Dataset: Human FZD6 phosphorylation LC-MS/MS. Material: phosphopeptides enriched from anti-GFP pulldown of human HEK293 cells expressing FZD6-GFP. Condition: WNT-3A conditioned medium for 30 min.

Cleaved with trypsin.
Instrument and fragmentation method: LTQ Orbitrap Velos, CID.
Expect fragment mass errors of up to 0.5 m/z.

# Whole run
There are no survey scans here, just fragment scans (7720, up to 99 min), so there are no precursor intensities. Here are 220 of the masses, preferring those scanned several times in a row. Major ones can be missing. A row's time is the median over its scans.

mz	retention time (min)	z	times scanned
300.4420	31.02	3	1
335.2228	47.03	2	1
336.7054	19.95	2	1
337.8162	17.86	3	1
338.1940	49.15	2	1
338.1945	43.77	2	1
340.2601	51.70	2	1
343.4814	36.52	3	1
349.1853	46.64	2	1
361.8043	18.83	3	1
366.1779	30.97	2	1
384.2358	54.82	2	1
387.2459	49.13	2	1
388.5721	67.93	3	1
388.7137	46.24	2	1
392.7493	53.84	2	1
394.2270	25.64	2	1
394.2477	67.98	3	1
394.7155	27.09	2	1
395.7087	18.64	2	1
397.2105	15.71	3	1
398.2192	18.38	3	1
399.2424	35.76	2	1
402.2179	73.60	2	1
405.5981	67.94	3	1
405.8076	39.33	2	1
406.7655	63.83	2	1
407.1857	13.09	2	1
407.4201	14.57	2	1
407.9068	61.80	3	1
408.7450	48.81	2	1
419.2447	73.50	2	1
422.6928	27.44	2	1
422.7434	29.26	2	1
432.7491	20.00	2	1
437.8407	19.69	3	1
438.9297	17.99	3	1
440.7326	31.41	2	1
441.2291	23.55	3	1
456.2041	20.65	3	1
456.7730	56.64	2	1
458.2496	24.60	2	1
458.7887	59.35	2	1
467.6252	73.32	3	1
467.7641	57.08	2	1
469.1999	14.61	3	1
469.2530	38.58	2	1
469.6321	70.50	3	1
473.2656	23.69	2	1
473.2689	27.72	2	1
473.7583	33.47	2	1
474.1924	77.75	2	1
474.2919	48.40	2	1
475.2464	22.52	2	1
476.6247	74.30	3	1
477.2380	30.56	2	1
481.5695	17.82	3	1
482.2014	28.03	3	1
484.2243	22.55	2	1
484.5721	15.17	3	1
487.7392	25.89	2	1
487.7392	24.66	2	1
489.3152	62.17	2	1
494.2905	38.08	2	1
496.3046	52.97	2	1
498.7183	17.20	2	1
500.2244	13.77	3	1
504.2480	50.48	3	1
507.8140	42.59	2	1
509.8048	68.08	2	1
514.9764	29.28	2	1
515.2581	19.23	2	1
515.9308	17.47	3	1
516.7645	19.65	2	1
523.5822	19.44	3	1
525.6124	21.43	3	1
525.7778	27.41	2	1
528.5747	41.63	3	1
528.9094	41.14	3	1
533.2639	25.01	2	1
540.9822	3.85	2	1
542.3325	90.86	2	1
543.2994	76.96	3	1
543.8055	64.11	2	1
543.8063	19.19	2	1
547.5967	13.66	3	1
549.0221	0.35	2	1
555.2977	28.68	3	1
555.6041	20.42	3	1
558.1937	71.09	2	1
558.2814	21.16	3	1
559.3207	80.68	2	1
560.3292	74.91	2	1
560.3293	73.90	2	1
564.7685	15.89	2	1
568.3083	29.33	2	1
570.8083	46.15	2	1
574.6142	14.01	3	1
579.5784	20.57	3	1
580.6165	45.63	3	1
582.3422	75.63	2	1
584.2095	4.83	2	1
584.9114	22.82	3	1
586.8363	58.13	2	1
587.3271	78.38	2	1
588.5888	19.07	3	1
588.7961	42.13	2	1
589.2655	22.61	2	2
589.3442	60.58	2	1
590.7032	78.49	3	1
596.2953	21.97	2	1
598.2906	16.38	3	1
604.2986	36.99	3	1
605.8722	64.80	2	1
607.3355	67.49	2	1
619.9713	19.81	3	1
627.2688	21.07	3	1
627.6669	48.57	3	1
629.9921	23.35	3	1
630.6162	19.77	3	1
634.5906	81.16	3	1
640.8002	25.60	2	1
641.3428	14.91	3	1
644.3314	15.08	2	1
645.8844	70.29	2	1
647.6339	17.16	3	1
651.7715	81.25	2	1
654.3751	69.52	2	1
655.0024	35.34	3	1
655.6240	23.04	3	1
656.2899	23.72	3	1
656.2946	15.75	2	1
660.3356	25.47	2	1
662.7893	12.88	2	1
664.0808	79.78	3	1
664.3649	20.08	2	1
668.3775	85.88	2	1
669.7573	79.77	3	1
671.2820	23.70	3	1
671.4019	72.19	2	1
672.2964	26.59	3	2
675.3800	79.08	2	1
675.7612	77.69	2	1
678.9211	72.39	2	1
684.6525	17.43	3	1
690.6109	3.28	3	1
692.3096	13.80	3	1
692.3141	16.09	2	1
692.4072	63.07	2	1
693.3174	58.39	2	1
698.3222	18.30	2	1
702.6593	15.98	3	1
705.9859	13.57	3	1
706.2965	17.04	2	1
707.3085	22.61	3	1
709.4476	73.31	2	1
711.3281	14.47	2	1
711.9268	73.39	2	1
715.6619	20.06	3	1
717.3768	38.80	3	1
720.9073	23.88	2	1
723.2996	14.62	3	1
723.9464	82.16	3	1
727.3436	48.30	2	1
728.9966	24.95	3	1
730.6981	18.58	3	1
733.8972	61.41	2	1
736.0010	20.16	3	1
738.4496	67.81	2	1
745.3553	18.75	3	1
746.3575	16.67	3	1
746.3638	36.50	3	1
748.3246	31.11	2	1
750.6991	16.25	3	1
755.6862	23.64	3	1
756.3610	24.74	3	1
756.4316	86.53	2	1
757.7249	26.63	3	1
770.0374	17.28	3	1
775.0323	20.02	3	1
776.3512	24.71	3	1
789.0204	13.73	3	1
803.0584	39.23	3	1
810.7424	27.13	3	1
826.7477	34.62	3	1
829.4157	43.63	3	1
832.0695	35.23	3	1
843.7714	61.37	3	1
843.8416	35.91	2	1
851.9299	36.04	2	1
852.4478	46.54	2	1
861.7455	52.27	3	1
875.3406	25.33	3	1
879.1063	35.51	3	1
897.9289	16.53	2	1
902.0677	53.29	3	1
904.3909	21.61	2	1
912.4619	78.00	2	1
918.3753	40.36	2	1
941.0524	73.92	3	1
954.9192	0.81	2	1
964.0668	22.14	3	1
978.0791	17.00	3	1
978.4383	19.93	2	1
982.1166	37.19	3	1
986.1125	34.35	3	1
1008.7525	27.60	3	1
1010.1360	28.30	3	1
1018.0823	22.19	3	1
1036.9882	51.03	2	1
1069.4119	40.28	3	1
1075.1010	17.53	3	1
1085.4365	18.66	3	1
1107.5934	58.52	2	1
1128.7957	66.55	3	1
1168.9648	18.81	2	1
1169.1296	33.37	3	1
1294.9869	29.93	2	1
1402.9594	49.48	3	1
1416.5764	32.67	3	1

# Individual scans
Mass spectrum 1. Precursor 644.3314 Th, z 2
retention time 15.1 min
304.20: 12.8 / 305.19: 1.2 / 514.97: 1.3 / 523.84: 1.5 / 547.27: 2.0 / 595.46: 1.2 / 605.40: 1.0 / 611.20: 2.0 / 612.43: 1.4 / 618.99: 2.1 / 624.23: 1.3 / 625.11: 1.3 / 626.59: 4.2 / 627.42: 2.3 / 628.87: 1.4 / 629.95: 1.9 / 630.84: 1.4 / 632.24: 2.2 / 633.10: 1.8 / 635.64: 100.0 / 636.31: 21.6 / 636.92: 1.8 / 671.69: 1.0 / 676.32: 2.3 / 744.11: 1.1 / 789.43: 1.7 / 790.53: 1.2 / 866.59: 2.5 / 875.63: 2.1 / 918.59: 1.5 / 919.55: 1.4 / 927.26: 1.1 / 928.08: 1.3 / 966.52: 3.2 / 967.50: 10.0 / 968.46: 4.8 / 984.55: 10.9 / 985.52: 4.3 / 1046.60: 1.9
Suggested sequence: QLQELEKDER
Confidence: 0.99
Protein: E3 ubiquitin-protein ligase TRIM21 (TRIM21, P19474)
Ion assignments: 304.20 y2; 547.27 y4; 635.64 p-H2O^2; 636.31 p-NH3^2; 676.32 y5; 966.52 b8-H2O; 967.50 b8-NH3; 968.46 b8-NH3 isotope; 984.55 b8; 985.52 b8 isotope

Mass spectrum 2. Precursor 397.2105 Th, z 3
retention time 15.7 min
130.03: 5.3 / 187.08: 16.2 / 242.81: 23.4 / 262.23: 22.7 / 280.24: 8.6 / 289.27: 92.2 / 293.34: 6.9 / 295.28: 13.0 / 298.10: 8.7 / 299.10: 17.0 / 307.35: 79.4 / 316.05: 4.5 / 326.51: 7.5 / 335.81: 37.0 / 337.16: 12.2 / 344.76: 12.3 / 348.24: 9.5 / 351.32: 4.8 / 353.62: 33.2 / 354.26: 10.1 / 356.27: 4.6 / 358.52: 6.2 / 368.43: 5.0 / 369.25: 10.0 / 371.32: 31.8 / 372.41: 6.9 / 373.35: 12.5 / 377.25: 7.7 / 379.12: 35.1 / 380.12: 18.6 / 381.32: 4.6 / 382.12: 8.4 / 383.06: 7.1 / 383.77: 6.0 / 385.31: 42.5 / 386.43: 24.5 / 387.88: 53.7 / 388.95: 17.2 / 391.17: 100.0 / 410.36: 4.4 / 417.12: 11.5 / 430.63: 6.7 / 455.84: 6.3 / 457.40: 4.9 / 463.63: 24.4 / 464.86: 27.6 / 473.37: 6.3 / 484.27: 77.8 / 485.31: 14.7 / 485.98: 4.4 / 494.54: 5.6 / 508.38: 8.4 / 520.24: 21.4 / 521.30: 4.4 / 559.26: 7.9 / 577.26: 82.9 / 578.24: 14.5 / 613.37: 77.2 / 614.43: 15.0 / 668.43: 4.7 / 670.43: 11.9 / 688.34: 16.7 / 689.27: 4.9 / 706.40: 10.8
Suggested sequence: RTLLEGEESR
Confidence: 0.99
Protein: Keratin, type II cytoskeletal 1 (KRT1, P04264) (or a close relative), a common contaminant
Ion assignments: 242.81 b4^2; 262.23 y2; 280.24 y5-H2O^2; 289.27 y5^2; 307.35 b5^2; 335.81 b6^2; 344.76 y6-H2O^2; 353.62 y6^2; 371.32 b3; 372.41 b3 isotope; 391.17 y3; 410.36 y7^2; 464.86 b8^2; 484.27 b4; 485.31 b4 isotope; 508.38 b9^2 or y9-H2O^2; 520.24 y4; 521.30 y4 isotope; 559.26 y5-H2O; 577.26 y5; 578.24 y5 isotope; 613.37 b5; 614.43 b5 isotope; 670.43 b6; 688.34 y6-H2O; 706.40 y6

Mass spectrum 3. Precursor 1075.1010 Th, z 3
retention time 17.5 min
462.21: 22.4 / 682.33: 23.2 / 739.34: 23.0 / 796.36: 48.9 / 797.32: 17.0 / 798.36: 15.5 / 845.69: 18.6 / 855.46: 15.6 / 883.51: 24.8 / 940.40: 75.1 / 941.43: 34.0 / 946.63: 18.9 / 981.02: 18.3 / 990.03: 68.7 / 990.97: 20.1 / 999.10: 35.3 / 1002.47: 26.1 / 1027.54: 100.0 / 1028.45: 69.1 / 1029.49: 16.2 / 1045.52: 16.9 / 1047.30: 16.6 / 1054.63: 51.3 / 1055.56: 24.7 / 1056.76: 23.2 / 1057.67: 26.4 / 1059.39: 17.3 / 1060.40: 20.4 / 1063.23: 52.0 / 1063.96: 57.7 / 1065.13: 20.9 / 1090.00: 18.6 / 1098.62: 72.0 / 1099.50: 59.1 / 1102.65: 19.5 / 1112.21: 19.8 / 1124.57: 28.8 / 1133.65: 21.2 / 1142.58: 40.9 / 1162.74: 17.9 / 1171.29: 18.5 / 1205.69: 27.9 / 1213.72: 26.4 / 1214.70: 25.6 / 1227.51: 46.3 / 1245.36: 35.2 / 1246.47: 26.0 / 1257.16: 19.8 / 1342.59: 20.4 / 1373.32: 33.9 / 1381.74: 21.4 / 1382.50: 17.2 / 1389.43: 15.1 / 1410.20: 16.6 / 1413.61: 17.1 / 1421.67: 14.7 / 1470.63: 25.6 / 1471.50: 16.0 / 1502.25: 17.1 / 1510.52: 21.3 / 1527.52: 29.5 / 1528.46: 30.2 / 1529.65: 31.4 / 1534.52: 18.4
Suggested sequence: GGSGGSHGGGSGFGGESGGSYGGGEEASGSGGGYGGGSGK
Confidence: 0.99
Protein: Keratin, type I cytoskeletal 9 (KRT9, P35527) (or a close relative), a common contaminant
Ion assignments: 462.21 y6; 682.33 y8; 739.34 y9; 796.36 y10; 797.32 y10 isotope; 855.46 b12; 883.51 y11; 940.40 y12; 941.43 y12 isotope; 946.63 y23^2; 981.02 y24-H2O^2; 990.03 y24^2; 999.10 b25^2; 1002.47 b13; 1027.54 y13; 1028.45 y13 isotope; 1045.52 y25-H2O^2; 1054.63 y25^2; 1059.39 b14; 1063.23 b26^2; 1090.00 b27-H2O^2; 1098.62 y14; 1099.50 y14 isotope; 1133.65 b28-H2O^2; 1142.58 b28^2; 1171.29 b29^2; 1205.69 b30-H2O^2; 1213.72 y29^2; 1227.51 y15; 1245.36 b16; 1246.47 b16 isotope; 1257.16 y30^2; 1342.59 y33^2; 1381.74 b34^2; 1389.43 b18; 1410.20 b35^2; 1413.61 y17; 1470.63 y18; 1471.50 y18 isotope; 1510.52 b38^2 or y19-NH3; 1527.52 y19; 1528.46 y19 isotope

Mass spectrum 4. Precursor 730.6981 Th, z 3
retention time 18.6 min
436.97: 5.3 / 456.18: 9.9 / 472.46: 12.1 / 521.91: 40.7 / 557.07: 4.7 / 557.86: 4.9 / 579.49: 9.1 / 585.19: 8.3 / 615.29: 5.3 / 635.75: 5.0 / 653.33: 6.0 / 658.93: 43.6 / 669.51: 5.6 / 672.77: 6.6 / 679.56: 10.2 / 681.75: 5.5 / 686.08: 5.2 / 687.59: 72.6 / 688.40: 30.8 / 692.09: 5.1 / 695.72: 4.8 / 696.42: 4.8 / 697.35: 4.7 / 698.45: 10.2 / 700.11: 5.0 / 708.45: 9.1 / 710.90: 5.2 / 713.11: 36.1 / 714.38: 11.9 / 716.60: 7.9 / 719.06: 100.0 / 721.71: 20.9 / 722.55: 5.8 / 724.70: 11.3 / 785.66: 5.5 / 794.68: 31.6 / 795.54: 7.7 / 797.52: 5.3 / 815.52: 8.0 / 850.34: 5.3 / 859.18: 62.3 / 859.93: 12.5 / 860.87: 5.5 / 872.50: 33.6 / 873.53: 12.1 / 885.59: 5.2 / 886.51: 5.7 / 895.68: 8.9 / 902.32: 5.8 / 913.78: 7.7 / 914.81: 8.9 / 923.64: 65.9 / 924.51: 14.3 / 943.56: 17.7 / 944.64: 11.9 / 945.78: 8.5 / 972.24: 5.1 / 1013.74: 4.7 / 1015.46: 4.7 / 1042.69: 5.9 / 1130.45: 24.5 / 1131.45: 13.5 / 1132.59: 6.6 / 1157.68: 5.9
Suggested sequence: ESKEEETSIDVAGKPNEVTK
Confidence: 0.99
Protein: Monocarboxylate transporter 1 (SLC16A1, P53985)
Ion assignments: 456.18 b4-H2O; 472.46 y9^2; 521.91 y10^2; 579.49 y11^2; 585.19 b5-H2O; 658.93 y18^3; 679.56 y13^2 or b13-H2O^2; 687.59 y6; 714.38 b6-H2O; 724.70 p-H2O^3; 794.68 y15^2; 797.52 y7-H2O; 815.52 y7; 859.18 y16^2; 872.50 y8; 873.53 y8 isotope; 902.32 b8-H2O; 923.64 y17^2; 943.56 y9; 944.64 y9 isotope; 972.24 b18^2; 1015.46 b9-H2O; 1042.69 y10; 1130.45 b10-H2O; 1131.45 b10-H2O isotope; 1157.68 y11

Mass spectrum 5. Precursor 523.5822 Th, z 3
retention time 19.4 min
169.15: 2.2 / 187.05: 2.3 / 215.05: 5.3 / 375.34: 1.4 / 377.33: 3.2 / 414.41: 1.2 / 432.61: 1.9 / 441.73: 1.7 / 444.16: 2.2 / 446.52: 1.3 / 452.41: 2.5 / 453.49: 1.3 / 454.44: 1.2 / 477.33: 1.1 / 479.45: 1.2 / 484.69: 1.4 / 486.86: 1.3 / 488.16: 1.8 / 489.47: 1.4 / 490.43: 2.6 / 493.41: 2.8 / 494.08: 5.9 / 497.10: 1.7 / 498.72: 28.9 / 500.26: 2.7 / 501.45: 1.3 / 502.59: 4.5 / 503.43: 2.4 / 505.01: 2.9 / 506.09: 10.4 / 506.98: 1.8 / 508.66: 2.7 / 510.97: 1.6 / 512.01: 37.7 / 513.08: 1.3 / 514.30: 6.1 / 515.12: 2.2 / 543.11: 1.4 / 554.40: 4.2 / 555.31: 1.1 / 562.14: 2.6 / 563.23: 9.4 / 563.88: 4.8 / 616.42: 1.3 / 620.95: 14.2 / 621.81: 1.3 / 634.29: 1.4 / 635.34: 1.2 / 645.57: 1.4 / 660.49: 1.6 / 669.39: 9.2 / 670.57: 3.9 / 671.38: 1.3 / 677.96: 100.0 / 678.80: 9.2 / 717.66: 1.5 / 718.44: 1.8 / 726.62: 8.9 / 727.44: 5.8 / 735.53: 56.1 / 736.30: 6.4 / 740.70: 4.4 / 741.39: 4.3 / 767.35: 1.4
Suggested sequence: VDNDENEHQLSLR
Confidence: 0.99
Protein: Nucleophosmin (NPM1, P06748)
Ion assignments: 187.05 a2; 215.05 b2; 377.33 y6^2; 444.16 b4; 498.72 y8^2; 563.23 y9^2; 620.95 y10^2; 677.96 y11^2; 726.62 y12-H2O^2; 735.53 y12^2

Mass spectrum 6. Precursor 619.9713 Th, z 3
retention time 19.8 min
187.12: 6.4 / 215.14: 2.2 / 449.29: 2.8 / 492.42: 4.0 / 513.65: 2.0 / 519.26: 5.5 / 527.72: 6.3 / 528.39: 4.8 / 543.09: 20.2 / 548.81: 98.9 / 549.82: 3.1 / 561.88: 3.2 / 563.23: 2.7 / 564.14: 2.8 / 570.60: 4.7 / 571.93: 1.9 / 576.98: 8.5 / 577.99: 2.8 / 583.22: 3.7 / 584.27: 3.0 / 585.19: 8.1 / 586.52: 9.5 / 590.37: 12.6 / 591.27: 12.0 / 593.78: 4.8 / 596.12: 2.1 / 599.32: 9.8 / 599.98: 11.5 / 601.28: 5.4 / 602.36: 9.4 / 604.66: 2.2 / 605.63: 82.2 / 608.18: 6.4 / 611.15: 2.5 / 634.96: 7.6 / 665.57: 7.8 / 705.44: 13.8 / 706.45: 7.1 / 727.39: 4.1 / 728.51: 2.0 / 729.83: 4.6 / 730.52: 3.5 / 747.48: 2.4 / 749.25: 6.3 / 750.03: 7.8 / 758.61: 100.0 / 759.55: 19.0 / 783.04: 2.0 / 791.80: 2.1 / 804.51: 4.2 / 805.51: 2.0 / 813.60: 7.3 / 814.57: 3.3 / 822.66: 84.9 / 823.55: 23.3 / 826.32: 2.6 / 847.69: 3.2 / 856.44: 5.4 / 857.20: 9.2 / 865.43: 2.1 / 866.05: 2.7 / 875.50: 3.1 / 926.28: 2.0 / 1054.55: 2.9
Suggested sequence: TLKGETTTEAVDAATAEK plus a sodium ion in place of a proton (+21.982 Da), site not determined
Confidence: 0.90
Protein: Immunoglobulin G-binding protein G (spg, P06654, Streptococcus sp.), a common contaminant
Ion assignments: 187.12 a2; 215.14 b2; 492.42 b9^2; 519.26 y5; 527.72 b10^2; 548.81 y16^3; 586.52 y17^3; 590.37 y6; 602.36 a6; 634.96 b12^2; 705.44 y7; 706.45 y7 isotope; 729.83 y14^2; 758.61 y15^2; 822.66 y16^2; 856.44 b17^2; 875.50 y9; 1054.55 b10

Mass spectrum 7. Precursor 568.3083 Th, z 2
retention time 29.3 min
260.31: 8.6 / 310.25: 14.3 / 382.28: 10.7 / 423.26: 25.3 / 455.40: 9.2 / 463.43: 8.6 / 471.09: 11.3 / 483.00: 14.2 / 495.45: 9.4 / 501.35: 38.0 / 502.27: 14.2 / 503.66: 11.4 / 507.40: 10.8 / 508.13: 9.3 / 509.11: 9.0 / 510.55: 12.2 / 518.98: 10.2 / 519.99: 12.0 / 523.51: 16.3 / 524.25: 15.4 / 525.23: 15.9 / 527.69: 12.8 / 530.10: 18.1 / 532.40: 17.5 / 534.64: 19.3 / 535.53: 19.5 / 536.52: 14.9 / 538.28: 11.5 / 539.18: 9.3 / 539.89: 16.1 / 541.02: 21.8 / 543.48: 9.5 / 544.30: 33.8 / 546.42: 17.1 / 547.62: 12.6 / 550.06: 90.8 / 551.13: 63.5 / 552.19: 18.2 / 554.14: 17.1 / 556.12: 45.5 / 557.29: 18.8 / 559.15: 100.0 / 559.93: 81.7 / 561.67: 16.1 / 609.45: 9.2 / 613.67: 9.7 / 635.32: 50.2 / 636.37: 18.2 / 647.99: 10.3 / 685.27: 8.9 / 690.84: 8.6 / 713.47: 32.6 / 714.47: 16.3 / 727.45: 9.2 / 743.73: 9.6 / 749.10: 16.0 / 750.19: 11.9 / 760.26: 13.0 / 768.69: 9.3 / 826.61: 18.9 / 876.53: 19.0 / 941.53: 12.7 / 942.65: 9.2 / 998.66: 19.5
Suggested sequence: HGDLPDIQIK
Confidence: 0.99
Protein: DNA-dependent protein kinase catalytic subunit (PRKDC, P78527)
Ion assignments: 260.31 y2; 310.25 b3; 423.26 b4; 501.35 y4; 559.15 p-H2O^2; 635.32 b6; 636.37 b6 isotope; 713.47 y6; 714.47 y6 isotope; 826.61 y7; 876.53 b8; 941.53 y8; 942.65 y8 isotope; 998.66 y9

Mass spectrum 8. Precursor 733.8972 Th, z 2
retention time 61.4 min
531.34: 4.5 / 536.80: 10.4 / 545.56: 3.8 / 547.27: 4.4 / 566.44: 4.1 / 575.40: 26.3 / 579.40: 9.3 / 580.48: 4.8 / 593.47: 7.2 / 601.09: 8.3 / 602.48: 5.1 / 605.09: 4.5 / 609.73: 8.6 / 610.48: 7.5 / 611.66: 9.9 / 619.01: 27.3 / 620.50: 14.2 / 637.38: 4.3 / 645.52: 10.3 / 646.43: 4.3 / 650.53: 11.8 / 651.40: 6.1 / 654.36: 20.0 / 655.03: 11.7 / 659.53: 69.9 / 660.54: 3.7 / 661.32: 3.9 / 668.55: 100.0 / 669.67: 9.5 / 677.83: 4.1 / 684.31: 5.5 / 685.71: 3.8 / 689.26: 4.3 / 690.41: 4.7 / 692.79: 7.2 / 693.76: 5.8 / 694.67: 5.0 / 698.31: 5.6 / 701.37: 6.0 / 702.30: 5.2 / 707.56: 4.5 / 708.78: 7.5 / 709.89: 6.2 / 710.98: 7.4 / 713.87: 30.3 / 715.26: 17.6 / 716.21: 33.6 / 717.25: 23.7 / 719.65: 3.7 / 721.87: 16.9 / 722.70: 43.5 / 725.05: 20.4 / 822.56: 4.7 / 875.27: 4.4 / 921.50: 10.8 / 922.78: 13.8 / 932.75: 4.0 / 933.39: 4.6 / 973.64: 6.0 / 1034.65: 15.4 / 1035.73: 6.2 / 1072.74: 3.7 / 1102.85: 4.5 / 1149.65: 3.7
Suggested sequence: GAVHDVKDVLDSVL
Confidence: 0.99
Protein: Dermcidin (DCD, P81605), a common contaminant
Ion assignments: 575.40 b11^2; 579.40 b6; 580.48 b6 isotope; 619.01 b12^2; 620.50 y11^2; 645.52 y6; 646.43 y6 isotope; 668.55 b13^2; 690.41 b7-NH3; 707.56 b7; 725.05 p-H2O^2; 822.56 b8; 921.50 b9; 1034.65 b10; 1035.73 b10 isotope; 1149.65 b11

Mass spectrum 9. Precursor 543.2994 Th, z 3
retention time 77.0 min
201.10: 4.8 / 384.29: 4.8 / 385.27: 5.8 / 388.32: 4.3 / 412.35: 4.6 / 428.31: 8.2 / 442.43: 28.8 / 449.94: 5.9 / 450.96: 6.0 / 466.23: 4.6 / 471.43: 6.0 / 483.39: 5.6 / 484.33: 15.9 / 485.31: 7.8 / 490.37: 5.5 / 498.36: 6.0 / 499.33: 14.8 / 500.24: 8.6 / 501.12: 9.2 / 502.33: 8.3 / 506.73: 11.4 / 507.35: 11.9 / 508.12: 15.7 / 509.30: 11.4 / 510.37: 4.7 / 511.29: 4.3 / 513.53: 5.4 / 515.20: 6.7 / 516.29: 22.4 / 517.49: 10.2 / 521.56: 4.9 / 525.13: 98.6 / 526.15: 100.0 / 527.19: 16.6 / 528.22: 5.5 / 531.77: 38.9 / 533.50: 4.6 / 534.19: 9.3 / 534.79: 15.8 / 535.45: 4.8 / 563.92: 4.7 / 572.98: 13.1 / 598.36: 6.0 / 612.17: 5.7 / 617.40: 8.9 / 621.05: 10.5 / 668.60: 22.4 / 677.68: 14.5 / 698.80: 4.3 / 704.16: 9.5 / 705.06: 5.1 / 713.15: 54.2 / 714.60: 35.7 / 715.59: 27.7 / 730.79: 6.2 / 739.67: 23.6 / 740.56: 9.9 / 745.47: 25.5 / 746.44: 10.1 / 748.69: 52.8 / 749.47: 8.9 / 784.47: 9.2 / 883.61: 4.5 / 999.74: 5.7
Suggested sequence: VTALVNWVQQTLAAN
Confidence: 0.90
Protein: Chymotrypsinogen A (P00766, Bos taurus), a common contaminant
Ion assignments: 201.10 b2; 385.27 b4; 388.32 y4; 442.43 b8^2; 466.23 b5-H2O; 484.33 b5; 506.73 b9^2 or y9-H2O^2; 598.36 b6; 617.40 y6; 621.05 b11^2; 668.60 b12-H2O^2; 677.68 b12^2; 704.16 b13-H2O^2; 713.15 b13^2; 739.67 b14-H2O^2; 745.47 y7; 746.44 y7 isotope; 748.69 b14^2; 784.47 b7; 883.61 b8

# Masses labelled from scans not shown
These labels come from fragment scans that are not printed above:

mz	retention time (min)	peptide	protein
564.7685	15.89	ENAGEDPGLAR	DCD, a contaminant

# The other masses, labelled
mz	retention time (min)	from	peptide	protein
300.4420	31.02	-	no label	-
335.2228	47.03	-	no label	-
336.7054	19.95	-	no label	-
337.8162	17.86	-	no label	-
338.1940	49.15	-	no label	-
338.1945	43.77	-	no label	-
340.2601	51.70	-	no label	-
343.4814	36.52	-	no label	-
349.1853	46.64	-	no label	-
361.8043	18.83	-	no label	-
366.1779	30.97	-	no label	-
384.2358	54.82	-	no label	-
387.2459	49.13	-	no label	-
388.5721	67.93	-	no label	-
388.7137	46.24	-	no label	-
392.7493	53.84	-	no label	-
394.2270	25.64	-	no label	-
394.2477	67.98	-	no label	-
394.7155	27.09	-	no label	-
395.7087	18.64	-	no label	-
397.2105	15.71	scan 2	RTLLEGEESR	KRT1 (or a close relative), a contaminant
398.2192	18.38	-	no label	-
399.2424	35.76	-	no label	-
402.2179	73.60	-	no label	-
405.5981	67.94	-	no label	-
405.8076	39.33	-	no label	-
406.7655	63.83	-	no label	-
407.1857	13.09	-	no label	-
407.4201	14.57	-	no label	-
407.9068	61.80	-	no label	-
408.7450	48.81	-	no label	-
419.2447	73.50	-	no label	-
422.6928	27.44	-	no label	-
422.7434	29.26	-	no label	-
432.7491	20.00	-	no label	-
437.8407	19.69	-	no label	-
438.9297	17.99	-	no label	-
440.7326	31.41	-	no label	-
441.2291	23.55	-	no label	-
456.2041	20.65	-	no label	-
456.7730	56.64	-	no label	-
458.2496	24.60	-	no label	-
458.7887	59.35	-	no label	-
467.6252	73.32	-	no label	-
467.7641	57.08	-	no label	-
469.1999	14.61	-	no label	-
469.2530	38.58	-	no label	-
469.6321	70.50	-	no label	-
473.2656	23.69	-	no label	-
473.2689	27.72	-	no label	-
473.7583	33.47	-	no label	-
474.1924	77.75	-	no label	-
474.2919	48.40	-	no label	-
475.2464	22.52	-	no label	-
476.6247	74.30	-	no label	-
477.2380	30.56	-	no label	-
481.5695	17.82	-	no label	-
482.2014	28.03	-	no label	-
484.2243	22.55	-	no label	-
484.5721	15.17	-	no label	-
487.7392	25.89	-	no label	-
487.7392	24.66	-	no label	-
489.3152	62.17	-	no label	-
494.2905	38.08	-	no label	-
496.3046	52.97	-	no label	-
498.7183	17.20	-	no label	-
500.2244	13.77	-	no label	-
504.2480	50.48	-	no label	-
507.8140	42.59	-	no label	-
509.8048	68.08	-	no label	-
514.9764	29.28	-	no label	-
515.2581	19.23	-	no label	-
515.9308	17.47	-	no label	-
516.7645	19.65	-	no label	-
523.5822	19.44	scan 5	VDNDENEHQLSLR	NPM1
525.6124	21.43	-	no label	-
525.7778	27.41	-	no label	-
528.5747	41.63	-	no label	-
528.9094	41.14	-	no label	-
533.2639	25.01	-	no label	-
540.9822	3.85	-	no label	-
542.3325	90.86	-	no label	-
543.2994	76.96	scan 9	VTALVNWVQQTLAAN	Chymotrypsinogen A (P00766) of Bos taurus, a contaminant
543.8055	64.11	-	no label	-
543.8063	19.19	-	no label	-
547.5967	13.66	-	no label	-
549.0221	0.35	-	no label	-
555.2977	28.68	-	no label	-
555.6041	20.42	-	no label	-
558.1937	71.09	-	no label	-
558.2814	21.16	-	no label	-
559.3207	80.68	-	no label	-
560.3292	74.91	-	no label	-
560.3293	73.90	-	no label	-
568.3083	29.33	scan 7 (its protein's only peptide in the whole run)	HGDLPDIQIK	PRKDC (rests on one peptide)
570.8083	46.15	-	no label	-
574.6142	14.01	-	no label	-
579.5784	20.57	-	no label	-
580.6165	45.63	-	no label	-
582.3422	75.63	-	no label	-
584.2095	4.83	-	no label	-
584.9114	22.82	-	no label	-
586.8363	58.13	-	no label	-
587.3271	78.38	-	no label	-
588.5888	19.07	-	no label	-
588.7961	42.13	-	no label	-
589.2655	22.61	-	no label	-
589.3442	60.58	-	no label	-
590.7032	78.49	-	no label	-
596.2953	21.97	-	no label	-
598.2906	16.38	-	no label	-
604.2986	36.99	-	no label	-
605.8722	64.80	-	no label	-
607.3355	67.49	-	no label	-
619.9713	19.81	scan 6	TLKGETTTEAVDAATAEK and a sodium ion in place of a proton (+21.982 Da), position not fixed by the fragments	spg of Streptococcus sp., a contaminant
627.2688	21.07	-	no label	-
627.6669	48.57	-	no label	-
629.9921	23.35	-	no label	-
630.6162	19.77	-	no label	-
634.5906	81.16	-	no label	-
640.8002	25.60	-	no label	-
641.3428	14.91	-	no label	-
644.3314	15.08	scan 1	QLQELEKDER	TRIM21
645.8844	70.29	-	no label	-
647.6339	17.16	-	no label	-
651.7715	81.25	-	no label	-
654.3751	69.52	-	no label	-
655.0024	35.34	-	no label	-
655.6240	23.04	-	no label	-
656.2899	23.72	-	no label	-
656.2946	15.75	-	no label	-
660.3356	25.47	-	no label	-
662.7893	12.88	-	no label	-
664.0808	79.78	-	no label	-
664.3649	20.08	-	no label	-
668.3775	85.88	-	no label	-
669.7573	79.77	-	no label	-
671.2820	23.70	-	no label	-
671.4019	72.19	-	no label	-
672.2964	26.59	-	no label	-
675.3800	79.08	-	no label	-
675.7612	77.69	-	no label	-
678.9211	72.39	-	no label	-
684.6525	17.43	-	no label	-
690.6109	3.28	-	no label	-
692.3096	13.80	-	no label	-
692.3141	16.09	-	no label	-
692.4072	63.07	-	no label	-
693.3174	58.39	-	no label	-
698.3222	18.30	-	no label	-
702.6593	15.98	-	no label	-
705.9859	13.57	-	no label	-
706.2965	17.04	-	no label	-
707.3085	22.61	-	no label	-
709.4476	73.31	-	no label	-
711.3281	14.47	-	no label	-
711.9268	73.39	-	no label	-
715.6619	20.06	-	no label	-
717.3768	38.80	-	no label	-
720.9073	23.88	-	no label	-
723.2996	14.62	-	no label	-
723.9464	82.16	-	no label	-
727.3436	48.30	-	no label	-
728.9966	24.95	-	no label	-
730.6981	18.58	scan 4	ESKEEETSIDVAGKPNEVTK	SLC16A1
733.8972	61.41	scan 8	GAVHDVKDVLDSVL	DCD, a contaminant
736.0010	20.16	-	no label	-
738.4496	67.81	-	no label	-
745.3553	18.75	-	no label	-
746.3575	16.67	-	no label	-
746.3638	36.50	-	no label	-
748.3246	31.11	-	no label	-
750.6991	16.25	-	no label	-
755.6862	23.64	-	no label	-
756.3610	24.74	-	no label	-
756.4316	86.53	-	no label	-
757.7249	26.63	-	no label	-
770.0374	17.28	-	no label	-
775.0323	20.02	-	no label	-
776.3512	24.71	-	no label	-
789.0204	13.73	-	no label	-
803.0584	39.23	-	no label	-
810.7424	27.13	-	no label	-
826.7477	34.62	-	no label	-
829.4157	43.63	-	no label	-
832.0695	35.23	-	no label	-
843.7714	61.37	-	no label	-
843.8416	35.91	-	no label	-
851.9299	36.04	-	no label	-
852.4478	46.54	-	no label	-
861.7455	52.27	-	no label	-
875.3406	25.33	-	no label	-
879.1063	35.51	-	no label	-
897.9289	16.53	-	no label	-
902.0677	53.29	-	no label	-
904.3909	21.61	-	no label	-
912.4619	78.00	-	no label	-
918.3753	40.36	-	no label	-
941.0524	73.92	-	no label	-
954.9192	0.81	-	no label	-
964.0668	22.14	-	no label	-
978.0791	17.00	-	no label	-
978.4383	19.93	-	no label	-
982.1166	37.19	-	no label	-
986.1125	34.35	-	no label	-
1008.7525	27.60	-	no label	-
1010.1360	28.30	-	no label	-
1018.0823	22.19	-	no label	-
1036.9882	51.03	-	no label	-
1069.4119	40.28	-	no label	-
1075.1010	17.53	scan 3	GGSGGSHGGGSGFGGESGGSYGGGEEASGSGGGYGGGSGK	KRT9 (or a close relative), a contaminant
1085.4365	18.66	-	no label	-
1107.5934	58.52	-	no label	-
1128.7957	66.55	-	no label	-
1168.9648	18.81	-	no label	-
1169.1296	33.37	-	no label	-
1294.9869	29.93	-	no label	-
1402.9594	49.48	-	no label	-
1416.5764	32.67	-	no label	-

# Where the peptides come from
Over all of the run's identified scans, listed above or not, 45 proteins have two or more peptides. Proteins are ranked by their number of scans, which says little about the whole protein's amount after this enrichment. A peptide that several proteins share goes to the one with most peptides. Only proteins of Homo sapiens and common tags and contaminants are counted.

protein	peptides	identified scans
Immunoglobulin G-binding protein G (spg, P06654, Streptococcus sp.), a common contaminant	41	729
Y-box-binding protein 1 (YBX1, P67809)	4	37
Trypsin (P00761, Sus scrofa), a common contaminant	5	36
Stress-70 protein, mitochondrial (HSPA9, P38646)	20	30
Frizzled-6 (FZD6, O60353)	12	17
Keratin, type I cytoskeletal 10 (KRT10, P13645), a common contaminant	12	13
Heat shock 70 kDa protein 1A (HSPA1A, P0DMV8)	9	12
E3 ubiquitin-protein ligase TRIM21 (TRIM21, P19474)	8	12
Alpha-S1-casein (CSN1S1, P02662, Bos taurus), a common contaminant	4	12
Keratin, type II cytoskeletal 1 (KRT1, P04264), a common contaminant	10	10
Keratin, type I cytoskeletal 9 (KRT9, P35527), a common contaminant	7	10
Albumin (ALB, P02769, Bos taurus), a common contaminant	5	8
Chymotrypsinogen A (P00766, Bos taurus), a common contaminant	5	7
Endoplasmic reticulum chaperone BiP (HSPA5, P11021)	5	6
Heat shock cognate 71 kDa protein (HSPA8, P11142)	4	6
Dermcidin (DCD, P81605), a common contaminant	4	5
Myb-binding protein 1A (MYBBP1A, Q9BQG0)	3	5
Histone H4 (H4C1, P62805)	4	4
Tight junction protein 2 (TJP2, Q9UDY2)	4	4
Galectin-3-binding protein (LGALS3BP, Q08380)	4	4
Actin, cytoplasmic 2 (ACTG1, P63261) (or a close relative)	3	4
Tubulin beta-4B chain (TUBB4B, P68371) (or a close relative)	3	4
GrpE protein homolog 1, mitochondrial (GRPEL1, Q9HAV7)	2	4
Immunoglobulin kappa constant (IGKC, P01834) (or a close relative)	2	4
Large ribosomal subunit protein uL30 (RPL7, P18124)	3	3
Tubulin alpha-1A chain (TUBA1A, Q71U36) (or a close relative)	3	3
Titin (TTN, Q8WZ42)	3	3
Y-box-binding protein 3 (YBX3, P16989)	3	3
Green fluorescent protein (GFP, P42212, Aequorea victoria)	3	3
Complement C3 (C3, Q2UVX4, Bos taurus), a common contaminant	3	3
Large ribosomal subunit protein P2 (RPLP2, P05387)	2	3
LIM domain and actin-binding protein 1 (LIMA1, Q9UHB6)	2	2
Large ribosomal subunit protein uL1 (RPL10A, P62906)	2	2
Large ribosomal subunit protein eL6 (RPL6, Q02878)	2	2
Thyroid hormone receptor-associated protein 3 (THRAP3, Q9Y2W1)	2	2
Heterogeneous nuclear ribonucleoprotein H (HNRNPH1, P31943) (or a close relative)	2	2
Unconventional myosin-IXb (MYO9B, Q13459)	2	2
Transducin-like enhancer protein 3 (TLE3, Q04726)	2	2
Calmodulin-like protein 5 (CALML5, Q9NZT1), a common contaminant	2	2
Keratin, type I cytoskeletal 18 (KRT18, P05783)	2	2
26S proteasome non-ATPase regulatory subunit 2 (PSMD2, Q13200)	2	2
Monocarboxylate transporter 1 (SLC16A1, P53985)	2	2
Nucleophosmin (NPM1, P06748)	2	2
Keratin, type II cytoskeletal 8 (KRT8, P05787)	2	2
Protein phosphatase 1G (PPM1G, O15355)	2	2